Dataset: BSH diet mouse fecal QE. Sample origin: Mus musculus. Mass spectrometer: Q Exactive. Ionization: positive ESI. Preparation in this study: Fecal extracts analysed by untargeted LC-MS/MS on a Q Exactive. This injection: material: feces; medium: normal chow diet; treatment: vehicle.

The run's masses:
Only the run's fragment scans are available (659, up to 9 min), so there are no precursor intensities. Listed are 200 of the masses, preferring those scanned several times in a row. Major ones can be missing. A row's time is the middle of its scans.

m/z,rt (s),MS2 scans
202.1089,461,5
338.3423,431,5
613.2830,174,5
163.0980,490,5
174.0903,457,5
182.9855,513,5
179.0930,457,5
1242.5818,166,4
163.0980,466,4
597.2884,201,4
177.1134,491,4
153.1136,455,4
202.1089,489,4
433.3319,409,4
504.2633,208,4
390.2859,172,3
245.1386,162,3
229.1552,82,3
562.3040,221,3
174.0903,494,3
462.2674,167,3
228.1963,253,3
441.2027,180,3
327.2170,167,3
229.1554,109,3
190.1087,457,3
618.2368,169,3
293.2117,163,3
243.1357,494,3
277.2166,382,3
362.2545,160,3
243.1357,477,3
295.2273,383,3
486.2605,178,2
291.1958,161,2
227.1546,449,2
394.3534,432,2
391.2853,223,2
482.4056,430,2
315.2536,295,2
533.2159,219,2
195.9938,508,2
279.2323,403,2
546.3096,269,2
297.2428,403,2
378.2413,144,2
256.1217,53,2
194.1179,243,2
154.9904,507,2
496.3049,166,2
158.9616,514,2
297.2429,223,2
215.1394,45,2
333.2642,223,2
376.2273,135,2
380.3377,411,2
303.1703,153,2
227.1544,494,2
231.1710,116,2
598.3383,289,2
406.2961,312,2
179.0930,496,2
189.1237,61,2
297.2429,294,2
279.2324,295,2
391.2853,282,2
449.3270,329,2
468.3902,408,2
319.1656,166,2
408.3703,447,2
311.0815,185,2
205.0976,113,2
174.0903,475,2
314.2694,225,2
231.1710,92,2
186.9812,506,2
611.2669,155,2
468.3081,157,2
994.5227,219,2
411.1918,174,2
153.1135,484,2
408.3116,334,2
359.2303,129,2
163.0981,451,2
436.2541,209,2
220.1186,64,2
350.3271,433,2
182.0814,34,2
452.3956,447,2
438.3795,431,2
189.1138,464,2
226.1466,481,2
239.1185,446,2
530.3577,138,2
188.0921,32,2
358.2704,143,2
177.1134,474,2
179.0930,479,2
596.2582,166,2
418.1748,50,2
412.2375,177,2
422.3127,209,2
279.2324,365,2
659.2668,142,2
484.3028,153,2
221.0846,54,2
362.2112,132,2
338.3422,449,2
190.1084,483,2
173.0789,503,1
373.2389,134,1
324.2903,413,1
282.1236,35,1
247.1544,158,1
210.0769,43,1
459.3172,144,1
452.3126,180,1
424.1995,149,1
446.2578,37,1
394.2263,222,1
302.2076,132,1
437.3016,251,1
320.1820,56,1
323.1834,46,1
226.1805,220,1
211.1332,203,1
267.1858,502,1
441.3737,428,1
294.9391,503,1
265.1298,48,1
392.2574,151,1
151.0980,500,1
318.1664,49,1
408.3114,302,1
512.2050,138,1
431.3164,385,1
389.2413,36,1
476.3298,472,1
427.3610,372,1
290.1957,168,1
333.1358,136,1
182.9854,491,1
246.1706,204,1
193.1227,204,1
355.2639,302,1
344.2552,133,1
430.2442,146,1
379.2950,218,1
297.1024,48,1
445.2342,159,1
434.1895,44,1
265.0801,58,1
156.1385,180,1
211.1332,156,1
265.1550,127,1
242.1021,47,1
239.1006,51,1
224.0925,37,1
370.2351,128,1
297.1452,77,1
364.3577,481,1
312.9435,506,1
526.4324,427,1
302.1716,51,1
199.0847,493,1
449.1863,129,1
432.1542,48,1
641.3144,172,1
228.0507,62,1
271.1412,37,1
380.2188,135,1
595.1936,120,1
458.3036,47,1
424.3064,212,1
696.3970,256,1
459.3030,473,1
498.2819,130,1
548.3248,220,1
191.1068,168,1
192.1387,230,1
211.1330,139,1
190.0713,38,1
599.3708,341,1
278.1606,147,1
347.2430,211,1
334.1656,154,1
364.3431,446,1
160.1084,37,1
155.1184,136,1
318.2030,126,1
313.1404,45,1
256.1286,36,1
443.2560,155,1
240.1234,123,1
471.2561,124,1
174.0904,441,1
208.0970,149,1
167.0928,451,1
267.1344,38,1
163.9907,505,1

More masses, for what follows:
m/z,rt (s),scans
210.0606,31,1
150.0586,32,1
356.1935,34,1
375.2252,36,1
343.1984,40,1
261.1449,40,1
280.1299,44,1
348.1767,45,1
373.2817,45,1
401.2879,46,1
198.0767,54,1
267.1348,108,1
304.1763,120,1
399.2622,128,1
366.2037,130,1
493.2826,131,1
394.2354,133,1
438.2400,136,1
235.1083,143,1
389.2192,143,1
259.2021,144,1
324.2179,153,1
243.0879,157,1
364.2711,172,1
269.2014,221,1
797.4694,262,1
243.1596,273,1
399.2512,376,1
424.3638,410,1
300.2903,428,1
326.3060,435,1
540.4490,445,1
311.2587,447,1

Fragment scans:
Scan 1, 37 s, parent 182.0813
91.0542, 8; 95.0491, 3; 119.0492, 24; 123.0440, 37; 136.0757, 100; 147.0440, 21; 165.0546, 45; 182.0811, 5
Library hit: Tyrosine; C9H11NO3; [M+H]+; NC(Cc1ccc(O)cc1)C(=O)O. (Organic acids and derivatives / Carboxylic acids and derivatives).
Fragment ions:
  91.0542 = C7H7+ (loss of C2H5NO3)
  95.0491 = C6H7O+ (loss of C3H5NO2)
  119.0492 = C8H7O+ (loss of CH5NO2)
  123.0440 = C7H7O2+ (loss of C2H5NO)
  136.0757 = C8H10NO+ (loss of CH2O2)
  147.0440 = C9H7O2+ (loss of H2O + NH3)
  165.0546 = C9H9O3+ (loss of NH3)
  182.0811 = C9H12NO3+ (precursor)

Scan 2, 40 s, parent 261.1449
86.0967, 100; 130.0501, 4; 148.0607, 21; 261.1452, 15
[M+H]+ of C11H20N2O5; probably Leu-Glu, CC(C)CC(N)C(=O)NC(CCC(=O)O)C(=O)O or a near isomer. Estimated probability 0.88. Class: Carboxylic acids and derivatives.
Fragment ions:
  86.0967 = C5H12N+
  148.0607 = C5H10NO4+
  261.1452 = C11H21N2O5+ (precursor)

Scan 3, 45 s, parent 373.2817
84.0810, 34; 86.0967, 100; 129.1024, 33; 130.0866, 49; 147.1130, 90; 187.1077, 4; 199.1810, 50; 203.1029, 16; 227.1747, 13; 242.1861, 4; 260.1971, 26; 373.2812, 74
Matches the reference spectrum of isoleucylisoleucyllysine. Formula C18H36N4O4, ion [M+H]+, structure CCC(C)C(NC(=O)C(N)C(C)CC)C(=O)NC(CCCCN)C(=O)O. A positional isomer or stereoisomer could give the same spectrum.
Fragment ions:
  84.0810 = C5H10N+
  86.0967 = C5H12N+
  129.1024 = C6H13N2O+
  130.0866 = C6H12NO2+
  147.1130 = C6H15N2O2+
  199.1810 = C11H23N2O+
  242.1861 = C12H24N3O2+
  260.1971 = C12H26N3O3+
  373.2812 = C18H37N4O4+ (precursor)

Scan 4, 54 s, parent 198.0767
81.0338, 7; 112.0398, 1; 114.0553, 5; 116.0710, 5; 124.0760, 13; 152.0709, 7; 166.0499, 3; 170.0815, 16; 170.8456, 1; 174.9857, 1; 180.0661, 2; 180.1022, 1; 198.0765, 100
Likely Succinyl-L-proline, O=C(O)CCC(=O)N1CCCC1C(=O)O (C9H13NO5, [M+H-H2O]+). Estimated probability 0.79.
Structure candidates for C9H13NO5 [M+H-H2O]+, most likely first:
  Succinyl-L-proline, O=C(O)CCC(=O)N1CCCC1C(=O)O (0.79)
  something else (0.21)
Fragment ions:
  81.0338 = C5H5O+
  112.0398 = C5H6NO2+ (loss of C4H6O2)
  114.0553 = C5H8NO2+ from *N1CCCC1C(=O)O
  116.0710 = C5H10NO2+ from *N1CCCC1C(=O)O
  124.0760 = C7H10NO+ (loss of C2H2O3)
  152.0709 = C8H10NO2+ (loss of CH2O2)
  166.0499 = C8H8NO3+ (loss of CH4O)
  170.0815 = C8H12NO3+ (loss of CO)
  180.0661 = C9H10NO3+ (loss of H2O)
  198.0765 = C9H12NO4+ (precursor)

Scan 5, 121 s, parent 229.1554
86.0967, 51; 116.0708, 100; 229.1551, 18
[M+H]+ of C11H20N2O3; a weak lead is H-Ile-Pro-OH, CCC(C)C(N)C(=O)N1CCCC1C(=O)O or something close to it. Estimated probability 0.64. Class: Carboxylic acids and derivatives.
Structure candidates for C11H20N2O3 [M+H]+, most likely first:
  H-Ile-Pro-OH, CCC(C)C(N)C(=O)N1CCCC1C(=O)O (0.38)
  Leucylproline, CC(C)CC(N)C(=O)N1CCCC1C(=O)O (0.19)
  something else (0.43)
Fragment ions:
  86.0967 = C5H12N+
  116.0708 = C5H10NO2+
  229.1551 = C11H21N2O3+ (precursor)

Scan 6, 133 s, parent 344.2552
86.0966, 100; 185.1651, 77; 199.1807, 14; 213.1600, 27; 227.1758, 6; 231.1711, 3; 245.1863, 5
[M+H]+ of C17H33N3O4; a weak lead is Val-Leu-Ile, CCC(C)C(NC(=O)C(CC(C)C)NC(=O)C(N)C(C)C)C(=O)O or something close to it. Estimated probability 0.51. Class: Polypeptides.
Fragment ions:
  86.0966 = C5H12N+
  185.1651 = C10H21N2O+
  199.1807 = C11H23N2O+
  213.1600 = C11H21N2O2+
  227.1758 = C12H23N2O2+
  245.1863 = C12H25N2O3+ (loss of C5H9NO)

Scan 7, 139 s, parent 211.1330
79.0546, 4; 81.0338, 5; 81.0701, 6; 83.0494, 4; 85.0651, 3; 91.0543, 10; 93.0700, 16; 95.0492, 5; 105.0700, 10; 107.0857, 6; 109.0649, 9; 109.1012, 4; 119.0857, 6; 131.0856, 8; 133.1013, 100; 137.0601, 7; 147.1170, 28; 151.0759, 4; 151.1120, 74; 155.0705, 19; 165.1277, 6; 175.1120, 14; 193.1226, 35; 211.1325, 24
Jasmonic acid, C12H18O3, [M+H]+, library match (level 2). SMILES C1CC(CC(=O)O)C(CC=CCC)C1=O. Class: Lipids and lipid-like molecules / Fatty Acyls.
Fragment ions:
  79.0546 = C6H7+
  81.0701 = C6H9+
  83.0494 = C5H7O+
  85.0651 = C5H9O+
  91.0543 = C7H7+
  93.0700 = C7H9+
  95.0492 = C6H7O+
  105.0700 = C8H9+
  107.0857 = C8H11+
  109.0649 = C7H9O+
  109.1012 = C8H13+
  119.0857 = C9H11+ (loss of C3H8O3)
  131.0856 = C10H11+
  133.1013 = C10H13+ (loss of C2H6O3)
  137.0601 = C8H9O2+ (loss of C4H10O)
  147.1170 = C11H15+ (loss of CH2O2 + H2O)
  151.0759 = C9H11O2+ (loss of C3H8O)
  151.1120 = C10H15O+ from *C1CCC(=O)C1CC=CCC
  155.0705 = C8H11O3+ from *CC1C(=O)CCC1CC(=O)O
  165.1277 = C11H17O+ (loss of CH2O2)
  175.1120 = C12H15O+ (loss of 2 H2O)
  193.1226 = C12H17O2+ (loss of H2O)
  211.1325 = C12H19O3+ (precursor)

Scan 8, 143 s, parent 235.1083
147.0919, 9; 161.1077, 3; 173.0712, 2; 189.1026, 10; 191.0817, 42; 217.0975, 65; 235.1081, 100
[M+H]+ of C12H14N2O3; best candidate, uncertain: 4-(2-hydroxyethyl)-6,7-dimethyl-1H-quinoxaline-2,3-dione, Cc1cc2[nH]c(=O)c(=O)n(CCO)c2cc1C. Estimated probability 0.56.
Structure candidates for C12H14N2O3 [M+H]+, most likely first:
  4-(2-hydroxyethyl)-6,7-dimethyl-1H-quinoxaline-2,3-dione, Cc1cc2[nH]c(=O)c(=O)n(CCO)c2cc1C (0.56)
  something else (0.44)
Fragment ions:
  147.0919 = C9H11N2+ (loss of C3H4O3)
  161.1077 = C10H13N2+ (loss of C2H2O3)
  189.1026 = C11H13N2O+ (loss of CH2O2)
  191.0817 = C10H11N2O2+ (loss of C2H4O)
  217.0975 = C12H13N2O2+ (loss of H2O)
  235.1081 = C12H15N2O3+ (precursor)

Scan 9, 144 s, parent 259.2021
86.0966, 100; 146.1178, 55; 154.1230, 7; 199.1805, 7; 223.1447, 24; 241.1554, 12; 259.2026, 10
[M+H]+ of C13H26N2O3; a weak lead is Leu-leu-ome, COC(=O)C(CC(C)C)NC(=O)C(N)CC(C)C or something close to it. Estimated probability 0.51. Class: Carboxylic acids and derivatives.
Fragment ions:
  86.0966 = C5H12N+
  146.1178 = C7H16NO2+
  154.1230 = C9H16NO+
  199.1805 = C11H23N2O+ (loss of C2H4O2)
  259.2026 = C13H27N2O3+ (precursor)

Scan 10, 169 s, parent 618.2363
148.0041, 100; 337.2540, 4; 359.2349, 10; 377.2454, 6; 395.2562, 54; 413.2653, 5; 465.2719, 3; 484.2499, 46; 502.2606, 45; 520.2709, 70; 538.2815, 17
[M+Na]+ of C26H45NO10S2; a weak lead is 3-Sulfocholyltaurine, CC(CCC(=O)NCCS(=O)(=O)O)C1CCC2C3C(O)CC4CC(OS(=O)(=O)O)CCC4(C)C3CC(O)C12C or something close to it. Estimated probability 0.52. Class: Steroids and steroid derivatives.
Structure candidates for C26H45NO10S2 [M+Na]+, most likely first:
  3-Sulfocholyltaurine, CC(CCC(=O)NCCS(=O)(=O)O)C1CCC2C3C(O)CC4CC(OS(=O)(=O)O)CCC4(C)C3CC(O)C12C (0.14)
  CC(CCC(=O)NCCS(=O)(=O)O)C1CCC2C3C(OS(=O)(=O)O)CC4CC(O)CCC4(C)C3CC(O)C12C (0.09)
  CC(CCC(=O)NCCS(=O)(=O)O)C1CCC2C3C(OS(=O)(=O)O)C(O)C4CC(O)CCC4(C)C3CCC12C (0.07)
  something else (0.70)
Fragment ions:
  484.2499 = C25H40O7S+•
  502.2606 = C25H42O8S+•
  520.2709 = C26H43NNaO6S+ (loss of H2O4S)
  538.2815 = C26H45NNaO7S+ (loss of SO3)

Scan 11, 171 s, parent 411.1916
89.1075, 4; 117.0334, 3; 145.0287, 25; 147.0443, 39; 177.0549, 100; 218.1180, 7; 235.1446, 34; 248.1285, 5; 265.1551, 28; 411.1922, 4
Likely COc1cc(C=CC(=O)NCCCCNC(=O)C=Cc2ccc(O)cc2)ccc1O (C23H26N2O5, [M+H]+). Estimated probability 0.73. Class: Cinnamic acids and derivatives.
Structure candidates for C23H26N2O5 [M+H]+, most likely first:
  COc1cc(C=CC(=O)NCCCCNC(=O)C=Cc2ccc(O)cc2)ccc1O (0.73)
  Coumaroyl feruloylputrescine, COc1cc(C=CC(=O)N(CCCCN)C(=O)C=Cc2ccc(O)cc2)ccc1O (0.04)
  something else (0.23)
Fragment ions:
  89.1075 = C4H13N2+
  145.0287 = C9H5O2+
  147.0443 = C9H7O2+ coumaroyl acylium
  177.0549 = C10H9O3+ feruloyl acylium
  218.1180 = C13H16NO2+ from *CCCCNC(=O)C=Cc1ccc(O)cc1
  235.1446 = C13H19N2O2+ from *NCCCCNC(=O)C=Cc1ccc(O)cc1
  248.1285 = C14H18NO3+ from *CCCCNC(=O)C=Cc1ccc(O)c(OC)c1
  265.1551 = C14H21N2O3+
  411.1922 = C23H27N2O5+ (precursor)

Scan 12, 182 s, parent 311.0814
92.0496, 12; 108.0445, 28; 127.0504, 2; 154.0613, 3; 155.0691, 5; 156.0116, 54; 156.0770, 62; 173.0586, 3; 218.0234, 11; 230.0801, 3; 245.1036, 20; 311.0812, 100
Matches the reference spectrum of Sulfadimethoxine. Formula C12H14N4O4S, ion [M+H]+, structure c1cc(S(=O)(=O)Nc2cc(OC)nc(OC)n2)ccc1N.
Fragment ions:
  92.0496 = C6H6N+ from *c1ccc(N)cc1
  108.0445 = C6H6NO+
  127.0504 = C5H7N2O2+
  154.0613 = C6H8N3O2+ from *Nc1cc(OC)nc(OC)n1
  156.0116 = C6H6NO2S+ from *S(=O)(=O)c1ccc(N)cc1
  156.0770 = C6H10N3O2+ from *Nc1cc(OC)nc(OC)n1
  218.0234 = C6H8N3O4S+ from *S(=O)(=O)Nc1cc(OC)nc(OC)n1
  245.1036 = C12H13N4O2+ (loss of H2O2S)
  311.0812 = C12H15N4O4S+ (precursor)

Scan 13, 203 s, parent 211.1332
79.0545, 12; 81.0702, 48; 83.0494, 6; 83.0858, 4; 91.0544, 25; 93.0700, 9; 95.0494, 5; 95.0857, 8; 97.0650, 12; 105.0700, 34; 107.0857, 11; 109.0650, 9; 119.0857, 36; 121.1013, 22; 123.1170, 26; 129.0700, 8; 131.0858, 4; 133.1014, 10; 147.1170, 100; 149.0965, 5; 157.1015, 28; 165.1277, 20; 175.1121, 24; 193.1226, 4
Tentatively the lipid FA 12:2;O2 (C12H20O4, [M+H-H2O]+). Estimated probability 0.50.
Fragment ions:
  79.0545 = C6H7+
  81.0702 = C6H9+
  83.0494 = C5H7O+
  91.0544 = C7H7+
  93.0700 = C7H9+
  95.0494 = C6H7O+
  95.0857 = C7H11+
  97.0650 = C6H9O+
  105.0700 = C8H9+
  107.0857 = C8H11+
  109.0650 = C7H9O+
  119.0857 = C9H11+ (loss of C3H8O3)
  121.1013 = C9H13+ (loss of C3H6O3)
  123.1170 = C9H15+ (loss of C3H4O3)
  129.0700 = C10H9+
  131.0858 = C10H11+
  133.1014 = C10H13+ (loss of C2H6O3)
  147.1170 = C11H15+ (loss of CH2O2 + H2O)
  149.0965 = C10H13O+ (loss of C2H6O2)
  157.1015 = C12H13+ (loss of 3 H2O)
  165.1277 = C11H17O+ (loss of CH2O2)
  175.1121 = C12H15O+ (loss of 2 H2O)

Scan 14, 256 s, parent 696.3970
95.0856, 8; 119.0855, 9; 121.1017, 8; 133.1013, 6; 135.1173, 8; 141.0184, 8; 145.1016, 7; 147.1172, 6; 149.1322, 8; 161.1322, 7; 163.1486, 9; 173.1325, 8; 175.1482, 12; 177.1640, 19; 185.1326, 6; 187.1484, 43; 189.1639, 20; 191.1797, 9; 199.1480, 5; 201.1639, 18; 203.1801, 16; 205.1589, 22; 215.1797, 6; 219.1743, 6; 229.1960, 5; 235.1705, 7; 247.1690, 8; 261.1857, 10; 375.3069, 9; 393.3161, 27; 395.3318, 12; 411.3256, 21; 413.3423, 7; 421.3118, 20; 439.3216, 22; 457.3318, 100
[M+NH4]+ of C36H54O12; probably Medicagenic acid 3-O-b-glucuronide, CC1(C)CCC2(C(=O)O)CCC3(C)C(=CCC4C5(C)CC(O)C(OC6OC(C(=O)O)C(O)C(O)C6O)C(C)(C(=O)O)C5CCC43C)C2C1 or a near isomer. Estimated probability 0.80.
Structure candidates for C36H54O12 [M+NH4]+, most likely first:
  Medicagenic acid 3-O-b-glucuronide, CC1(C)CCC2(C(=O)O)CCC3(C)C(=CCC4C5(C)CC(O)C(OC6OC(C(=O)O)C(O)C(O)C6O)C(C)(C(=O)O)C5CCC43C)C2C1 (0.10)
  something else (0.90)
Fragment ions:
  95.0856 = C7H11+
  119.0855 = C9H11+
  121.1017 = C9H13+
  133.1013 = C10H13+
  135.1173 = C10H15+
  141.0184 = C6H5O4+
  145.1016 = C11H13+
  147.1172 = C11H15+
  149.1322 = C11H17+
  161.1322 = C12H17+
  163.1486 = C12H19+
  173.1325 = C13H17+
  175.1482 = C13H19+
  177.1640 = C13H21+
  185.1326 = C14H17+
  187.1484 = C14H19+
  189.1639 = C14H21+
  191.1797 = C14H23+
  199.1480 = C15H19+
  201.1639 = C15H21+
  203.1801 = C15H23+
  205.1589 = C14H21O+
  215.1797 = C16H23+
  219.1743 = C15H23O+
  229.1960 = C17H25+
  235.1705 = C15H23O2+
  247.1690 = C16H23O2+
  261.1857 = C17H25O2+
  393.3161 = C28H41O+
  395.3318 = C28H43O+
  411.3256 = C28H43O2+
  413.3423 = C28H45O2+
  421.3118 = C29H41O2+
  439.3216 = C29H43O3+
  457.3318 = C29H45O4+

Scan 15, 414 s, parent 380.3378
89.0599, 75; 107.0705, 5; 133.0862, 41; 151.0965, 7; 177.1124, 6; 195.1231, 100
[M+NH4]+ of C20H42O5; a weak lead is 3,6,9,12-Tetraoxatetracosan-1-ol, CCCCCCCCCCCCOCCOCCOCCOCCO or something close to it. Estimated probability 0.69.
Fragment ions:
  107.0705 = C4H11O3+
  151.0965 = C6H15O4+
  195.1231 = C8H19O5+

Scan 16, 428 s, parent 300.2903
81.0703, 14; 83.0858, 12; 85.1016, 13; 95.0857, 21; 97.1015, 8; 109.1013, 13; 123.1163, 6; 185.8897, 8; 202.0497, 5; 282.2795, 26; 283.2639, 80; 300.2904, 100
[M+H]+ of C18H37NO2; probably Palmitoylethanolamide, CCCCCCCCCCCCCCCC(=O)NCCO or a near isomer. Estimated probability 0.76. Class: Organonitrogen compounds.
Fragment ions:
  81.0703 = C6H9+
  83.0858 = C6H11+
  85.1016 = C6H13+
  95.0857 = C7H11+
  97.1015 = C7H13+
  109.1013 = C8H13+
  123.1163 = C9H15+
  282.2795 = C18H36NO+ (loss of H2O)
  283.2639 = C18H35O2+ (loss of NH3)
  300.2904 = C18H38NO2+ (precursor)

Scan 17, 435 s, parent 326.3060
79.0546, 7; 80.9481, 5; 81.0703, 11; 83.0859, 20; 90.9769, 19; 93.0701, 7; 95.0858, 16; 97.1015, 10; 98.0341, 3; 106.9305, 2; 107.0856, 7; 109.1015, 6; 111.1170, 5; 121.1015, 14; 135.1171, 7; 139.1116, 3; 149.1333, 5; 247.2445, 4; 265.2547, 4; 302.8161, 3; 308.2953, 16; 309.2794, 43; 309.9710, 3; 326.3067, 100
Tentatively the lipid NAE 18:1 (C20H39NO2, [M+H]+). Estimated probability 0.52.
Fragment ions:
  79.0546 = C6H7+
  81.0703 = C6H9+
  83.0859 = C6H11+
  93.0701 = C7H9+
  95.0858 = C7H11+
  97.1015 = C7H13+
  107.0856 = C8H11+
  109.1015 = C8H13+
  111.1170 = C8H15+
  121.1015 = C9H13+
  135.1171 = C10H15+
  139.1116 = C9H15O+
  149.1333 = C11H17+
  308.2953 = C20H38NO+ (loss of H2O)
  309.2794 = C20H37O2+ (loss of NH3)
  326.3067 = C20H40NO2+ (precursor)

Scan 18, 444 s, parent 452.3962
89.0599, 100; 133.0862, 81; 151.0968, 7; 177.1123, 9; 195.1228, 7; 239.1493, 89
[M+NH4]+ of C24H50O6; probably CCCCCCCCCCCCCCOCCOCCOCCOCCOCCO or a near isomer. Estimated probability 0.75. Class: Organooxygen compounds.
Fragment ions:
  151.0968 = C6H15O4+
  195.1228 = C8H19O5+
  239.1493 = C10H23O6+

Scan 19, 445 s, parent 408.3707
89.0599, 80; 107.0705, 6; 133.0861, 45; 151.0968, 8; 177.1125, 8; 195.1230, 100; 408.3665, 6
[M+NH4]+ of C22H46O5; a weak lead is 2-[2-[2-(2-tetradecoxyethoxy)ethoxy]ethoxy]ethanol, CCCCCCCCCCCCCCOCCOCCOCCOCCO or something close to it. Estimated probability 0.64. Class: Organooxygen compounds.
Fragment ions:
  107.0705 = C4H11O3+
  151.0968 = C6H15O4+
  195.1230 = C8H19O5+
  408.3665 = C22H50NO5+ (precursor)

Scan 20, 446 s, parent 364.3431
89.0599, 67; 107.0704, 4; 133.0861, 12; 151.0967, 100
[M+NH4]+ of C20H42O4; a weak lead is 2-[2-(2-tetradecoxyethoxy)ethoxy]ethanol, CCCCCCCCCCCCCCOCCOCCOCCO or something close to it. Estimated probability 0.60. Class: Organooxygen compounds.
Fragment ions:
  107.0704 = C4H11O3+
  151.0967 = C6H15O4+

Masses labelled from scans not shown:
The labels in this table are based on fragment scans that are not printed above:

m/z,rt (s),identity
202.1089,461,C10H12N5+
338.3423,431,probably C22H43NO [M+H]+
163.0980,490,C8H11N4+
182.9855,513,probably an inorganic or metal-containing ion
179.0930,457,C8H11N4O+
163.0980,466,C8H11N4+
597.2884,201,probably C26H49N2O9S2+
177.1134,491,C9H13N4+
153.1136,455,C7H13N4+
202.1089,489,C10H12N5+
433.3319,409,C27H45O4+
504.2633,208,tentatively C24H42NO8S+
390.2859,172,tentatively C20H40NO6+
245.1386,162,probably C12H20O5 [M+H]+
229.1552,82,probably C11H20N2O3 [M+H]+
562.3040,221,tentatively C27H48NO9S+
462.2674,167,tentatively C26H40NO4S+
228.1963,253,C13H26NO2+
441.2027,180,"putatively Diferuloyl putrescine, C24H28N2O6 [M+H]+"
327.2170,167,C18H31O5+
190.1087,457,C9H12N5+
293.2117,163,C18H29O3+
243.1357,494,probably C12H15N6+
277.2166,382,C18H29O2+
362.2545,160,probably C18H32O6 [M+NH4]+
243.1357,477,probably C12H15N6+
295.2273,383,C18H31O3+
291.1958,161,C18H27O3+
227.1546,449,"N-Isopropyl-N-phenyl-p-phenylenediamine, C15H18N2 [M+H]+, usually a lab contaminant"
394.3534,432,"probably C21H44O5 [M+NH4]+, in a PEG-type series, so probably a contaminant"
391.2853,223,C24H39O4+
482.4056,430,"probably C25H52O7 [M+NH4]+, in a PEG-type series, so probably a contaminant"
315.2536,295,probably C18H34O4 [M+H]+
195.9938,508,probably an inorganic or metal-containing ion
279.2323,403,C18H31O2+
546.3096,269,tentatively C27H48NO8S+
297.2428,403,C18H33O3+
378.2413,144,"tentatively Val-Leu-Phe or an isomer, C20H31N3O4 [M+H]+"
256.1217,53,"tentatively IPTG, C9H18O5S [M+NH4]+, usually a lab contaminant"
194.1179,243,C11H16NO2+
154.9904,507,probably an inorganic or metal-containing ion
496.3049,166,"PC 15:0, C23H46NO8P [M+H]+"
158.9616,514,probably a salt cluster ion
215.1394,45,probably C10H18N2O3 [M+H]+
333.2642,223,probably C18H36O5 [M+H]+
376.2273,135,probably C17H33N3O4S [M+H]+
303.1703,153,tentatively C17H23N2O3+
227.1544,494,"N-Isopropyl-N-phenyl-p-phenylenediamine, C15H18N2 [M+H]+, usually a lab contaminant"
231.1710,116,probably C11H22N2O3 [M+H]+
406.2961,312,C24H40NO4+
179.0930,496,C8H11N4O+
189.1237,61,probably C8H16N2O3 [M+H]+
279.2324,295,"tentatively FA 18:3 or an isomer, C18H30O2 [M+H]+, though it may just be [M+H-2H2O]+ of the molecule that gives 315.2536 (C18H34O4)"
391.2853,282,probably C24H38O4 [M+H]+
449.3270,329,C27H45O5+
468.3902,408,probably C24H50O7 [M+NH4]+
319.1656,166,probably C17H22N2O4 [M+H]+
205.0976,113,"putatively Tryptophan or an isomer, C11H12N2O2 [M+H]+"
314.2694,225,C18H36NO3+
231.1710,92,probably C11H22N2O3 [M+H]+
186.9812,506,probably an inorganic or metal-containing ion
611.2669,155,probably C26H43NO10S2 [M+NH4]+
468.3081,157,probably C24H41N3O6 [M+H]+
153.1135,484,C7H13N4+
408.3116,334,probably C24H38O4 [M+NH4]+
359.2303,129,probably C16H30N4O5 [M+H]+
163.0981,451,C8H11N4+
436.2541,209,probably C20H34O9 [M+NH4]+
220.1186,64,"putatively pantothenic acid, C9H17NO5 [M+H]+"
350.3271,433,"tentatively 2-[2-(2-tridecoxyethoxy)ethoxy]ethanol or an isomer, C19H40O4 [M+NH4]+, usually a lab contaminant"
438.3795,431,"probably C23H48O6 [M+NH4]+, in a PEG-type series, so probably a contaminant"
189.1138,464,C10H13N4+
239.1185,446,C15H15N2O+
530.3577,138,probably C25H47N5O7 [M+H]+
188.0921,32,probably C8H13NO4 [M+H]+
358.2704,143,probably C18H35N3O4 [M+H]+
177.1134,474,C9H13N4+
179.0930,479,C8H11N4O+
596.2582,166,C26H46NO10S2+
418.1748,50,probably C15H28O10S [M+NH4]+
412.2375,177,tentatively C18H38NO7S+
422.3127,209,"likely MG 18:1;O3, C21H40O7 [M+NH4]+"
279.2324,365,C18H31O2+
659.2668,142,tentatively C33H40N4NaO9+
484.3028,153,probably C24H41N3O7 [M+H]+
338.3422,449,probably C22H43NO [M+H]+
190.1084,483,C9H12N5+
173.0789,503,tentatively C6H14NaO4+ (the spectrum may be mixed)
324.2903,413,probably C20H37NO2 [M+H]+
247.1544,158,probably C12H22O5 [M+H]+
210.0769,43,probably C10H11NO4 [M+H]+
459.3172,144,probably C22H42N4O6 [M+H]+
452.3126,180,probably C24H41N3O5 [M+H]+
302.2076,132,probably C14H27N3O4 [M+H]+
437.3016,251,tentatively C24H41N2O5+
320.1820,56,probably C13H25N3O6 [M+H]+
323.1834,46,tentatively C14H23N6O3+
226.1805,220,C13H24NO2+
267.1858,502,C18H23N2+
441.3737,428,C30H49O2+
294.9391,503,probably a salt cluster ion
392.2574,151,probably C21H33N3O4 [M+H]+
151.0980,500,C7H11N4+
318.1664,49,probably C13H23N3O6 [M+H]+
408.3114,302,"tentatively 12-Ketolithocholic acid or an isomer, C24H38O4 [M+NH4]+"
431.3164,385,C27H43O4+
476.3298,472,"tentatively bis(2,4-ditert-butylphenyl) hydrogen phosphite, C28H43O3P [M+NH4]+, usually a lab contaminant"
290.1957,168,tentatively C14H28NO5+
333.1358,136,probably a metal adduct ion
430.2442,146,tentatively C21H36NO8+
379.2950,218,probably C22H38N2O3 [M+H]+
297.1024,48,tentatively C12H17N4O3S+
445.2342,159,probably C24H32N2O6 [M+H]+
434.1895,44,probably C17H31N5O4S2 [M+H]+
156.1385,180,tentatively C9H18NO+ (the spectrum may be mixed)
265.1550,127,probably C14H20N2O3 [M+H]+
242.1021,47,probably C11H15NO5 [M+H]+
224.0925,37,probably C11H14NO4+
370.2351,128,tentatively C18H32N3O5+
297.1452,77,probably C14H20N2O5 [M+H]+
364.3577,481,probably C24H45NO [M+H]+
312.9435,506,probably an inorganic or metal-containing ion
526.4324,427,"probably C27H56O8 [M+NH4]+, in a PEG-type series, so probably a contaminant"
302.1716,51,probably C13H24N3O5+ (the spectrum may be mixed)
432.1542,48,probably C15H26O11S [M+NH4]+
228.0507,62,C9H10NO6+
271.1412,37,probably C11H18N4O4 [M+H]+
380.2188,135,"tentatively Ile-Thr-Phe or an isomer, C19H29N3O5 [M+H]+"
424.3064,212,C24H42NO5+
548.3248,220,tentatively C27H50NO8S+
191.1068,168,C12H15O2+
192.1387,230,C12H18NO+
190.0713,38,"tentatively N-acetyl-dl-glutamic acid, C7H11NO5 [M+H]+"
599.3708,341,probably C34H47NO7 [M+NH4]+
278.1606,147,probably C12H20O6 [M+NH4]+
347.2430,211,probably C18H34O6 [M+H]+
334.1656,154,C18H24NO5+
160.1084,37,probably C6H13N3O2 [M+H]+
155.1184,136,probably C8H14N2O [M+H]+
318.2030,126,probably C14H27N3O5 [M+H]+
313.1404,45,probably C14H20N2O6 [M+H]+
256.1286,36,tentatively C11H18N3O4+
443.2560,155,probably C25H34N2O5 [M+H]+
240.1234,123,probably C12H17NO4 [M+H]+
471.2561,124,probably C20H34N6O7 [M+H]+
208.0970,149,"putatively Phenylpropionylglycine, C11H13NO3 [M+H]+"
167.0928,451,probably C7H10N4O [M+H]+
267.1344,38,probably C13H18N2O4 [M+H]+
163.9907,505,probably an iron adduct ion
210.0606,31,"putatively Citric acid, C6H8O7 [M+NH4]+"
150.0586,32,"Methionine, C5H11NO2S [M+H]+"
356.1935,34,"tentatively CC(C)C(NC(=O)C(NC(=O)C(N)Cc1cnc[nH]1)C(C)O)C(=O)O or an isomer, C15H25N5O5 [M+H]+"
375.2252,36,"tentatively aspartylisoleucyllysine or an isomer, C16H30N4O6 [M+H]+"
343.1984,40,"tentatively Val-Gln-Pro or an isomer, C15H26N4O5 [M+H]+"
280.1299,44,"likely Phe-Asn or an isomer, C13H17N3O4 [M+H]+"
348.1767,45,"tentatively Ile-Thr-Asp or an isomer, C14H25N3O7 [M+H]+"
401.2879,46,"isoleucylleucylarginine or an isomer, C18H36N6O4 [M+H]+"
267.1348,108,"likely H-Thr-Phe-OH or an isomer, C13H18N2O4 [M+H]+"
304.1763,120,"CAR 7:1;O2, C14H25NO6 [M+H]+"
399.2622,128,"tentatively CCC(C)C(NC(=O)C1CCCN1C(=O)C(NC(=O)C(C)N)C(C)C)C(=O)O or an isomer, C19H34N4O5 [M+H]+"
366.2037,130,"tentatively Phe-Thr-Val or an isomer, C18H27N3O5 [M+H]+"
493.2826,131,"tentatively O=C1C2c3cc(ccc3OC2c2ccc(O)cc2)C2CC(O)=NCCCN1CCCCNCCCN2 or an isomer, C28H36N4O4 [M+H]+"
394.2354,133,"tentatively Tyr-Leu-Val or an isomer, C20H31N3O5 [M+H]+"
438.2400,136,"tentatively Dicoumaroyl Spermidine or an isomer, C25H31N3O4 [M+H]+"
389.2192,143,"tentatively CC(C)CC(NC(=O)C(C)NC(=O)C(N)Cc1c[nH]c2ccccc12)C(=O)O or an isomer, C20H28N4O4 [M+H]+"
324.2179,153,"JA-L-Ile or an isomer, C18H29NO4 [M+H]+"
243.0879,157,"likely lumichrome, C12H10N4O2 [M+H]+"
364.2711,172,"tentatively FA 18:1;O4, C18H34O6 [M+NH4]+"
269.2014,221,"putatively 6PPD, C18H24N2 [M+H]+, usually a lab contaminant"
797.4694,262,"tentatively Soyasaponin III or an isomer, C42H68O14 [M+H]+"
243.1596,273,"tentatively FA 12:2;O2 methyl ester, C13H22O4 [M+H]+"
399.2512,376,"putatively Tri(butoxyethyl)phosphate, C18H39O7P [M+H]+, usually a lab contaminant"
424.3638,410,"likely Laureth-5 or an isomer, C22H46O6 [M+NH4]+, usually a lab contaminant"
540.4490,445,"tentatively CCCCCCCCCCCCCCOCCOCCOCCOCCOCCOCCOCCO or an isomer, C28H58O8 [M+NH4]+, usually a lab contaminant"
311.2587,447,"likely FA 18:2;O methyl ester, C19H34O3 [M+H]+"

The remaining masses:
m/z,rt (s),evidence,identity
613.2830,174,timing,probably [M+NH4]+ of the molecule that gives 618.2368 (tentatively 3-Sulfocholyltaurine or an isomer)
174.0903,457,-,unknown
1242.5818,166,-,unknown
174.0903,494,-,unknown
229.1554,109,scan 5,"tentatively H-Ile-Pro-OH or an isomer, C11H20N2O3 [M+H]+"
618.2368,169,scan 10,"tentatively 3-Sulfocholyltaurine or an isomer, C26H45NO10S2 [M+Na]+"
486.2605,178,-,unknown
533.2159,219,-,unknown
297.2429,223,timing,probably [M+H-2H2O]+ of the molecule that gives 333.2642 (C18H36O5)
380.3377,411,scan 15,"tentatively 3,6,9,12-Tetraoxatetracosan-1-ol or an isomer, C20H42O5 [M+NH4]+, usually a lab contaminant"
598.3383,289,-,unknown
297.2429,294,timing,probably [M+H-H2O]+ of the molecule that gives 315.2536 (C18H34O4)
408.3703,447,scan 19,"tentatively 2-[2-[2-(2-tetradecoxyethoxy)ethoxy]ethoxy]ethanol or an isomer, C22H46O5 [M+NH4]+, usually a lab contaminant"
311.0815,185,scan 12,"putatively Sulfadimethoxine, C12H14N4O4S [M+H]+, often an added standard"
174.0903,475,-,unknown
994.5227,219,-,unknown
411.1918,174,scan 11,"likely COc1cc(C=CC(=O)NCCCCNC(=O)C=Cc2ccc(O)cc2)ccc1O, C23H26N2O5 [M+H]+"
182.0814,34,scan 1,"putatively Tyrosine, C9H11NO3 [M+H]+"
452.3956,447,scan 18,"likely CCCCCCCCCCCCCCOCCOCCOCCOCCOCCO or an isomer, C24H50O6 [M+NH4]+, usually a lab contaminant"
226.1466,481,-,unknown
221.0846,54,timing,"probably [M+H-H2O]+ of the molecule that gives 256.1217 (tentatively IPTG), usually a lab contaminant"
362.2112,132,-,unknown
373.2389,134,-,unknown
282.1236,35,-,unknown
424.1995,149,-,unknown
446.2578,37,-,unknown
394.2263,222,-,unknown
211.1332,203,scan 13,"tentatively FA 12:2;O2, C12H20O4 [M+H-H2O]+"
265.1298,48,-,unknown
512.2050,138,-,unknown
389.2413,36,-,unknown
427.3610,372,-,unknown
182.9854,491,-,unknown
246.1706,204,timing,probably [M+NH4]+ of the molecule that gives 211.1332 (tentatively FA 12:2;O2)
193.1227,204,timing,probably [M+H-2H2O]+ of the molecule that gives 211.1332 (tentatively FA 12:2;O2)
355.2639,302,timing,probably [M+H-2H2O]+ of the molecule that gives 408.3114 (tentatively 12-Ketolithocholic acid or an isomer)
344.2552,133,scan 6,"tentatively Val-Leu-Ile or an isomer, C17H33N3O4 [M+H]+"
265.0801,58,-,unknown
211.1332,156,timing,probably [M+H-2H2O]+ of the molecule that gives 247.1544 (C12H22O5)
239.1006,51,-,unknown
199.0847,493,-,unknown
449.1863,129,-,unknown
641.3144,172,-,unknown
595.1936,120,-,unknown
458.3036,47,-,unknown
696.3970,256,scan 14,"likely Medicagenic acid 3-O-b-glucuronide or an isomer, C36H54O12 [M+NH4]+"
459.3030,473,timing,"probably [M+H]+ of the molecule that gives 476.3298 (C28H43O3P), usually a lab contaminant"
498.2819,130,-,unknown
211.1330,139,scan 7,"putatively Jasmonic acid, C12H18O3 [M+H]+"
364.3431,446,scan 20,"tentatively 2-[2-(2-tetradecoxyethoxy)ethoxy]ethanol or an isomer, C20H42O4 [M+NH4]+, usually a lab contaminant"
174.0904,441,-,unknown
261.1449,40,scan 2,"likely Leu-Glu or an isomer, C11H20N2O5 [M+H]+"
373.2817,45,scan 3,"putatively isoleucylisoleucyllysine or an isomer, C18H36N4O4 [M+H]+"
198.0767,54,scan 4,"likely Succinyl-L-proline, C9H13NO5 [M+H-H2O]+"
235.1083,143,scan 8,"tentatively 4-(2-hydroxyethyl)-6,7-dimethyl-1H-quinoxaline-2,3-dione, C12H14N2O3 [M+H]+"
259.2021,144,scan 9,"tentatively Leu-leu-ome or an isomer, C13H26N2O3 [M+H]+"
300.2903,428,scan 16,"likely Palmitoylethanolamide or an isomer, C18H37NO2 [M+H]+"
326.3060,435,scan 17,"tentatively NAE 18:1, C20H39NO2 [M+H]+"

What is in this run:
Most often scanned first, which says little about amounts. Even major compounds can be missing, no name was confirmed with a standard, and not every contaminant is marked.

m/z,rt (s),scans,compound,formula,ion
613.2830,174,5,tentatively 3-Sulfocholyltaurine or an isomer,C26H45NO10S2,probably [M+NH4]+
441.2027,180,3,putatively Diferuloyl putrescine,C24H28N2O6,[M+H]+
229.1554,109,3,tentatively H-Ile-Pro-OH or an isomer,C11H20N2O3,[M+H]+
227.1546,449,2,"N-Isopropyl-N-phenyl-p-phenylenediamine, usually a lab contaminant",C15H18N2,[M+H]+
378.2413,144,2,tentatively Val-Leu-Phe or an isomer,C20H31N3O4,[M+H]+
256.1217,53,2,"tentatively IPTG, usually a lab contaminant",C9H18O5S,[M+NH4]+
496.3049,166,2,PC 15:0,C23H46NO8P,[M+H]+
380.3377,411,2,"tentatively 3,6,9,12-Tetraoxatetracosan-1-ol or an isomer, usually a lab contaminant",C20H42O5,[M+NH4]+
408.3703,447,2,"tentatively 2-[2-[2-(2-tetradecoxyethoxy)ethoxy]ethoxy]ethanol or an isomer, usually a lab contaminant",C22H46O5,[M+NH4]+
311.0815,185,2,"putatively Sulfadimethoxine, often an added standard",C12H14N4O4S,[M+H]+
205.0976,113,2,putatively Tryptophan or an isomer,C11H12N2O2,[M+H]+
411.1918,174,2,likely COc1cc(C=CC(=O)NCCCCNC(=O)C=Cc2ccc(O)cc2)ccc1O,C23H26N2O5,[M+H]+
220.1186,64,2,putatively pantothenic acid,C9H17NO5,[M+H]+
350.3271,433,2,"tentatively 2-[2-(2-tridecoxyethoxy)ethoxy]ethanol or an isomer, usually a lab contaminant",C19H40O4,[M+NH4]+
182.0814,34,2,putatively Tyrosine,C9H11NO3,[M+H]+
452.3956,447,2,"likely CCCCCCCCCCCCCCOCCOCCOCCOCCOCCO or an isomer, usually a lab contaminant",C24H50O6,[M+NH4]+
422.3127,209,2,likely MG 18:1;O3,C21H40O7,[M+NH4]+
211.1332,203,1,tentatively FA 12:2;O2,C12H20O4,[M+H-H2O]+
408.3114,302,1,tentatively 12-Ketolithocholic acid or an isomer,C24H38O4,[M+NH4]+
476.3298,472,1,"tentatively bis(2,4-ditert-butylphenyl) hydrogen phosphite, usually a lab contaminant",C28H43O3P,[M+NH4]+
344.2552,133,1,tentatively Val-Leu-Ile or an isomer,C17H33N3O4,[M+H]+
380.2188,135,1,tentatively Ile-Thr-Phe or an isomer,C19H29N3O5,[M+H]+
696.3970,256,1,likely Medicagenic acid 3-O-b-glucuronide or an isomer,C36H54O12,[M+NH4]+
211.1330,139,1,putatively Jasmonic acid,C12H18O3,[M+H]+
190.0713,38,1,tentatively N-acetyl-dl-glutamic acid,C7H11NO5,[M+H]+
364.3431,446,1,"tentatively 2-[2-(2-tetradecoxyethoxy)ethoxy]ethanol or an isomer, usually a lab contaminant",C20H42O4,[M+NH4]+
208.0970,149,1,putatively Phenylpropionylglycine,C11H13NO3,[M+H]+
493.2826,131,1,tentatively O=C1C2c3cc(ccc3OC2c2ccc(O)cc2)C2CC(O)=NCCCN1CCCCNCCCN2 or an isomer,C28H36N4O4,[M+H]+
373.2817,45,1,putatively isoleucylisoleucyllysine or an isomer,C18H36N4O4,[M+H]+
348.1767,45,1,tentatively Ile-Thr-Asp or an isomer,C14H25N3O7,[M+H]+
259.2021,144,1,tentatively Leu-leu-ome or an isomer,C13H26N2O3,[M+H]+
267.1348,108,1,likely H-Thr-Phe-OH or an isomer,C13H18N2O4,[M+H]+
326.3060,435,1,tentatively NAE 18:1,C20H39NO2,[M+H]+
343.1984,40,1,tentatively Val-Gln-Pro or an isomer,C15H26N4O5,[M+H]+
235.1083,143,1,"tentatively 4-(2-hydroxyethyl)-6,7-dimethyl-1H-quinoxaline-2,3-dione",C12H14N2O3,[M+H]+
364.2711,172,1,tentatively FA 18:1;O4,C18H34O6,[M+NH4]+
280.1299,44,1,likely Phe-Asn or an isomer,C13H17N3O4,[M+H]+
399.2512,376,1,"putatively Tri(butoxyethyl)phosphate, usually a lab contaminant",C18H39O7P,[M+H]+
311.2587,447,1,likely FA 18:2;O methyl ester,C19H34O3,[M+H]+
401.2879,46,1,isoleucylleucylarginine or an isomer,C18H36N6O4,[M+H]+
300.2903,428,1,likely Palmitoylethanolamide or an isomer,C18H37NO2,[M+H]+
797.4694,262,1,tentatively Soyasaponin III or an isomer,C42H68O14,[M+H]+
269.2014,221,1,"putatively 6PPD, usually a lab contaminant",C18H24N2,[M+H]+
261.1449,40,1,likely Leu-Glu or an isomer,C11H20N2O5,[M+H]+
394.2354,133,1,tentatively Tyr-Leu-Val or an isomer,C20H31N3O5,[M+H]+
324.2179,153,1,JA-L-Ile or an isomer,C18H29NO4,[M+H]+
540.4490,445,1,"tentatively CCCCCCCCCCCCCCOCCOCCOCCOCCOCCOCCOCCO or an isomer, usually a lab contaminant",C28H58O8,[M+NH4]+
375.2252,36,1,tentatively aspartylisoleucyllysine or an isomer,C16H30N4O6,[M+H]+
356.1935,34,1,tentatively CC(C)C(NC(=O)C(NC(=O)C(N)Cc1cnc[nH]1)C(C)O)C(=O)O or an isomer,C15H25N5O5,[M+H]+
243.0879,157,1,likely lumichrome,C12H10N4O2,[M+H]+
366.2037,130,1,tentatively Phe-Thr-Val or an isomer,C18H27N3O5,[M+H]+
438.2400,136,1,tentatively Dicoumaroyl Spermidine or an isomer,C25H31N3O4,[M+H]+
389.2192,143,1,tentatively CC(C)CC(NC(=O)C(C)NC(=O)C(N)Cc1c[nH]c2ccccc12)C(=O)O or an isomer,C20H28N4O4,[M+H]+
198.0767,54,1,likely Succinyl-L-proline,C9H13NO5,[M+H-H2O]+
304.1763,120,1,CAR 7:1;O2,C14H25NO6,[M+H]+
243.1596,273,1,tentatively FA 12:2;O2 methyl ester,C13H22O4,[M+H]+
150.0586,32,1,Methionine,C5H11NO2S,[M+H]+
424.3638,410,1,"likely Laureth-5 or an isomer, usually a lab contaminant",C22H46O6,[M+NH4]+
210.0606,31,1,putatively Citric acid,C6H8O7,[M+NH4]+
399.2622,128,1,tentatively CCC(C)C(NC(=O)C1CCCN1C(=O)C(NC(=O)C(C)N)C(C)C)C(=O)O or an isomer,C19H34N4O5,[M+H]+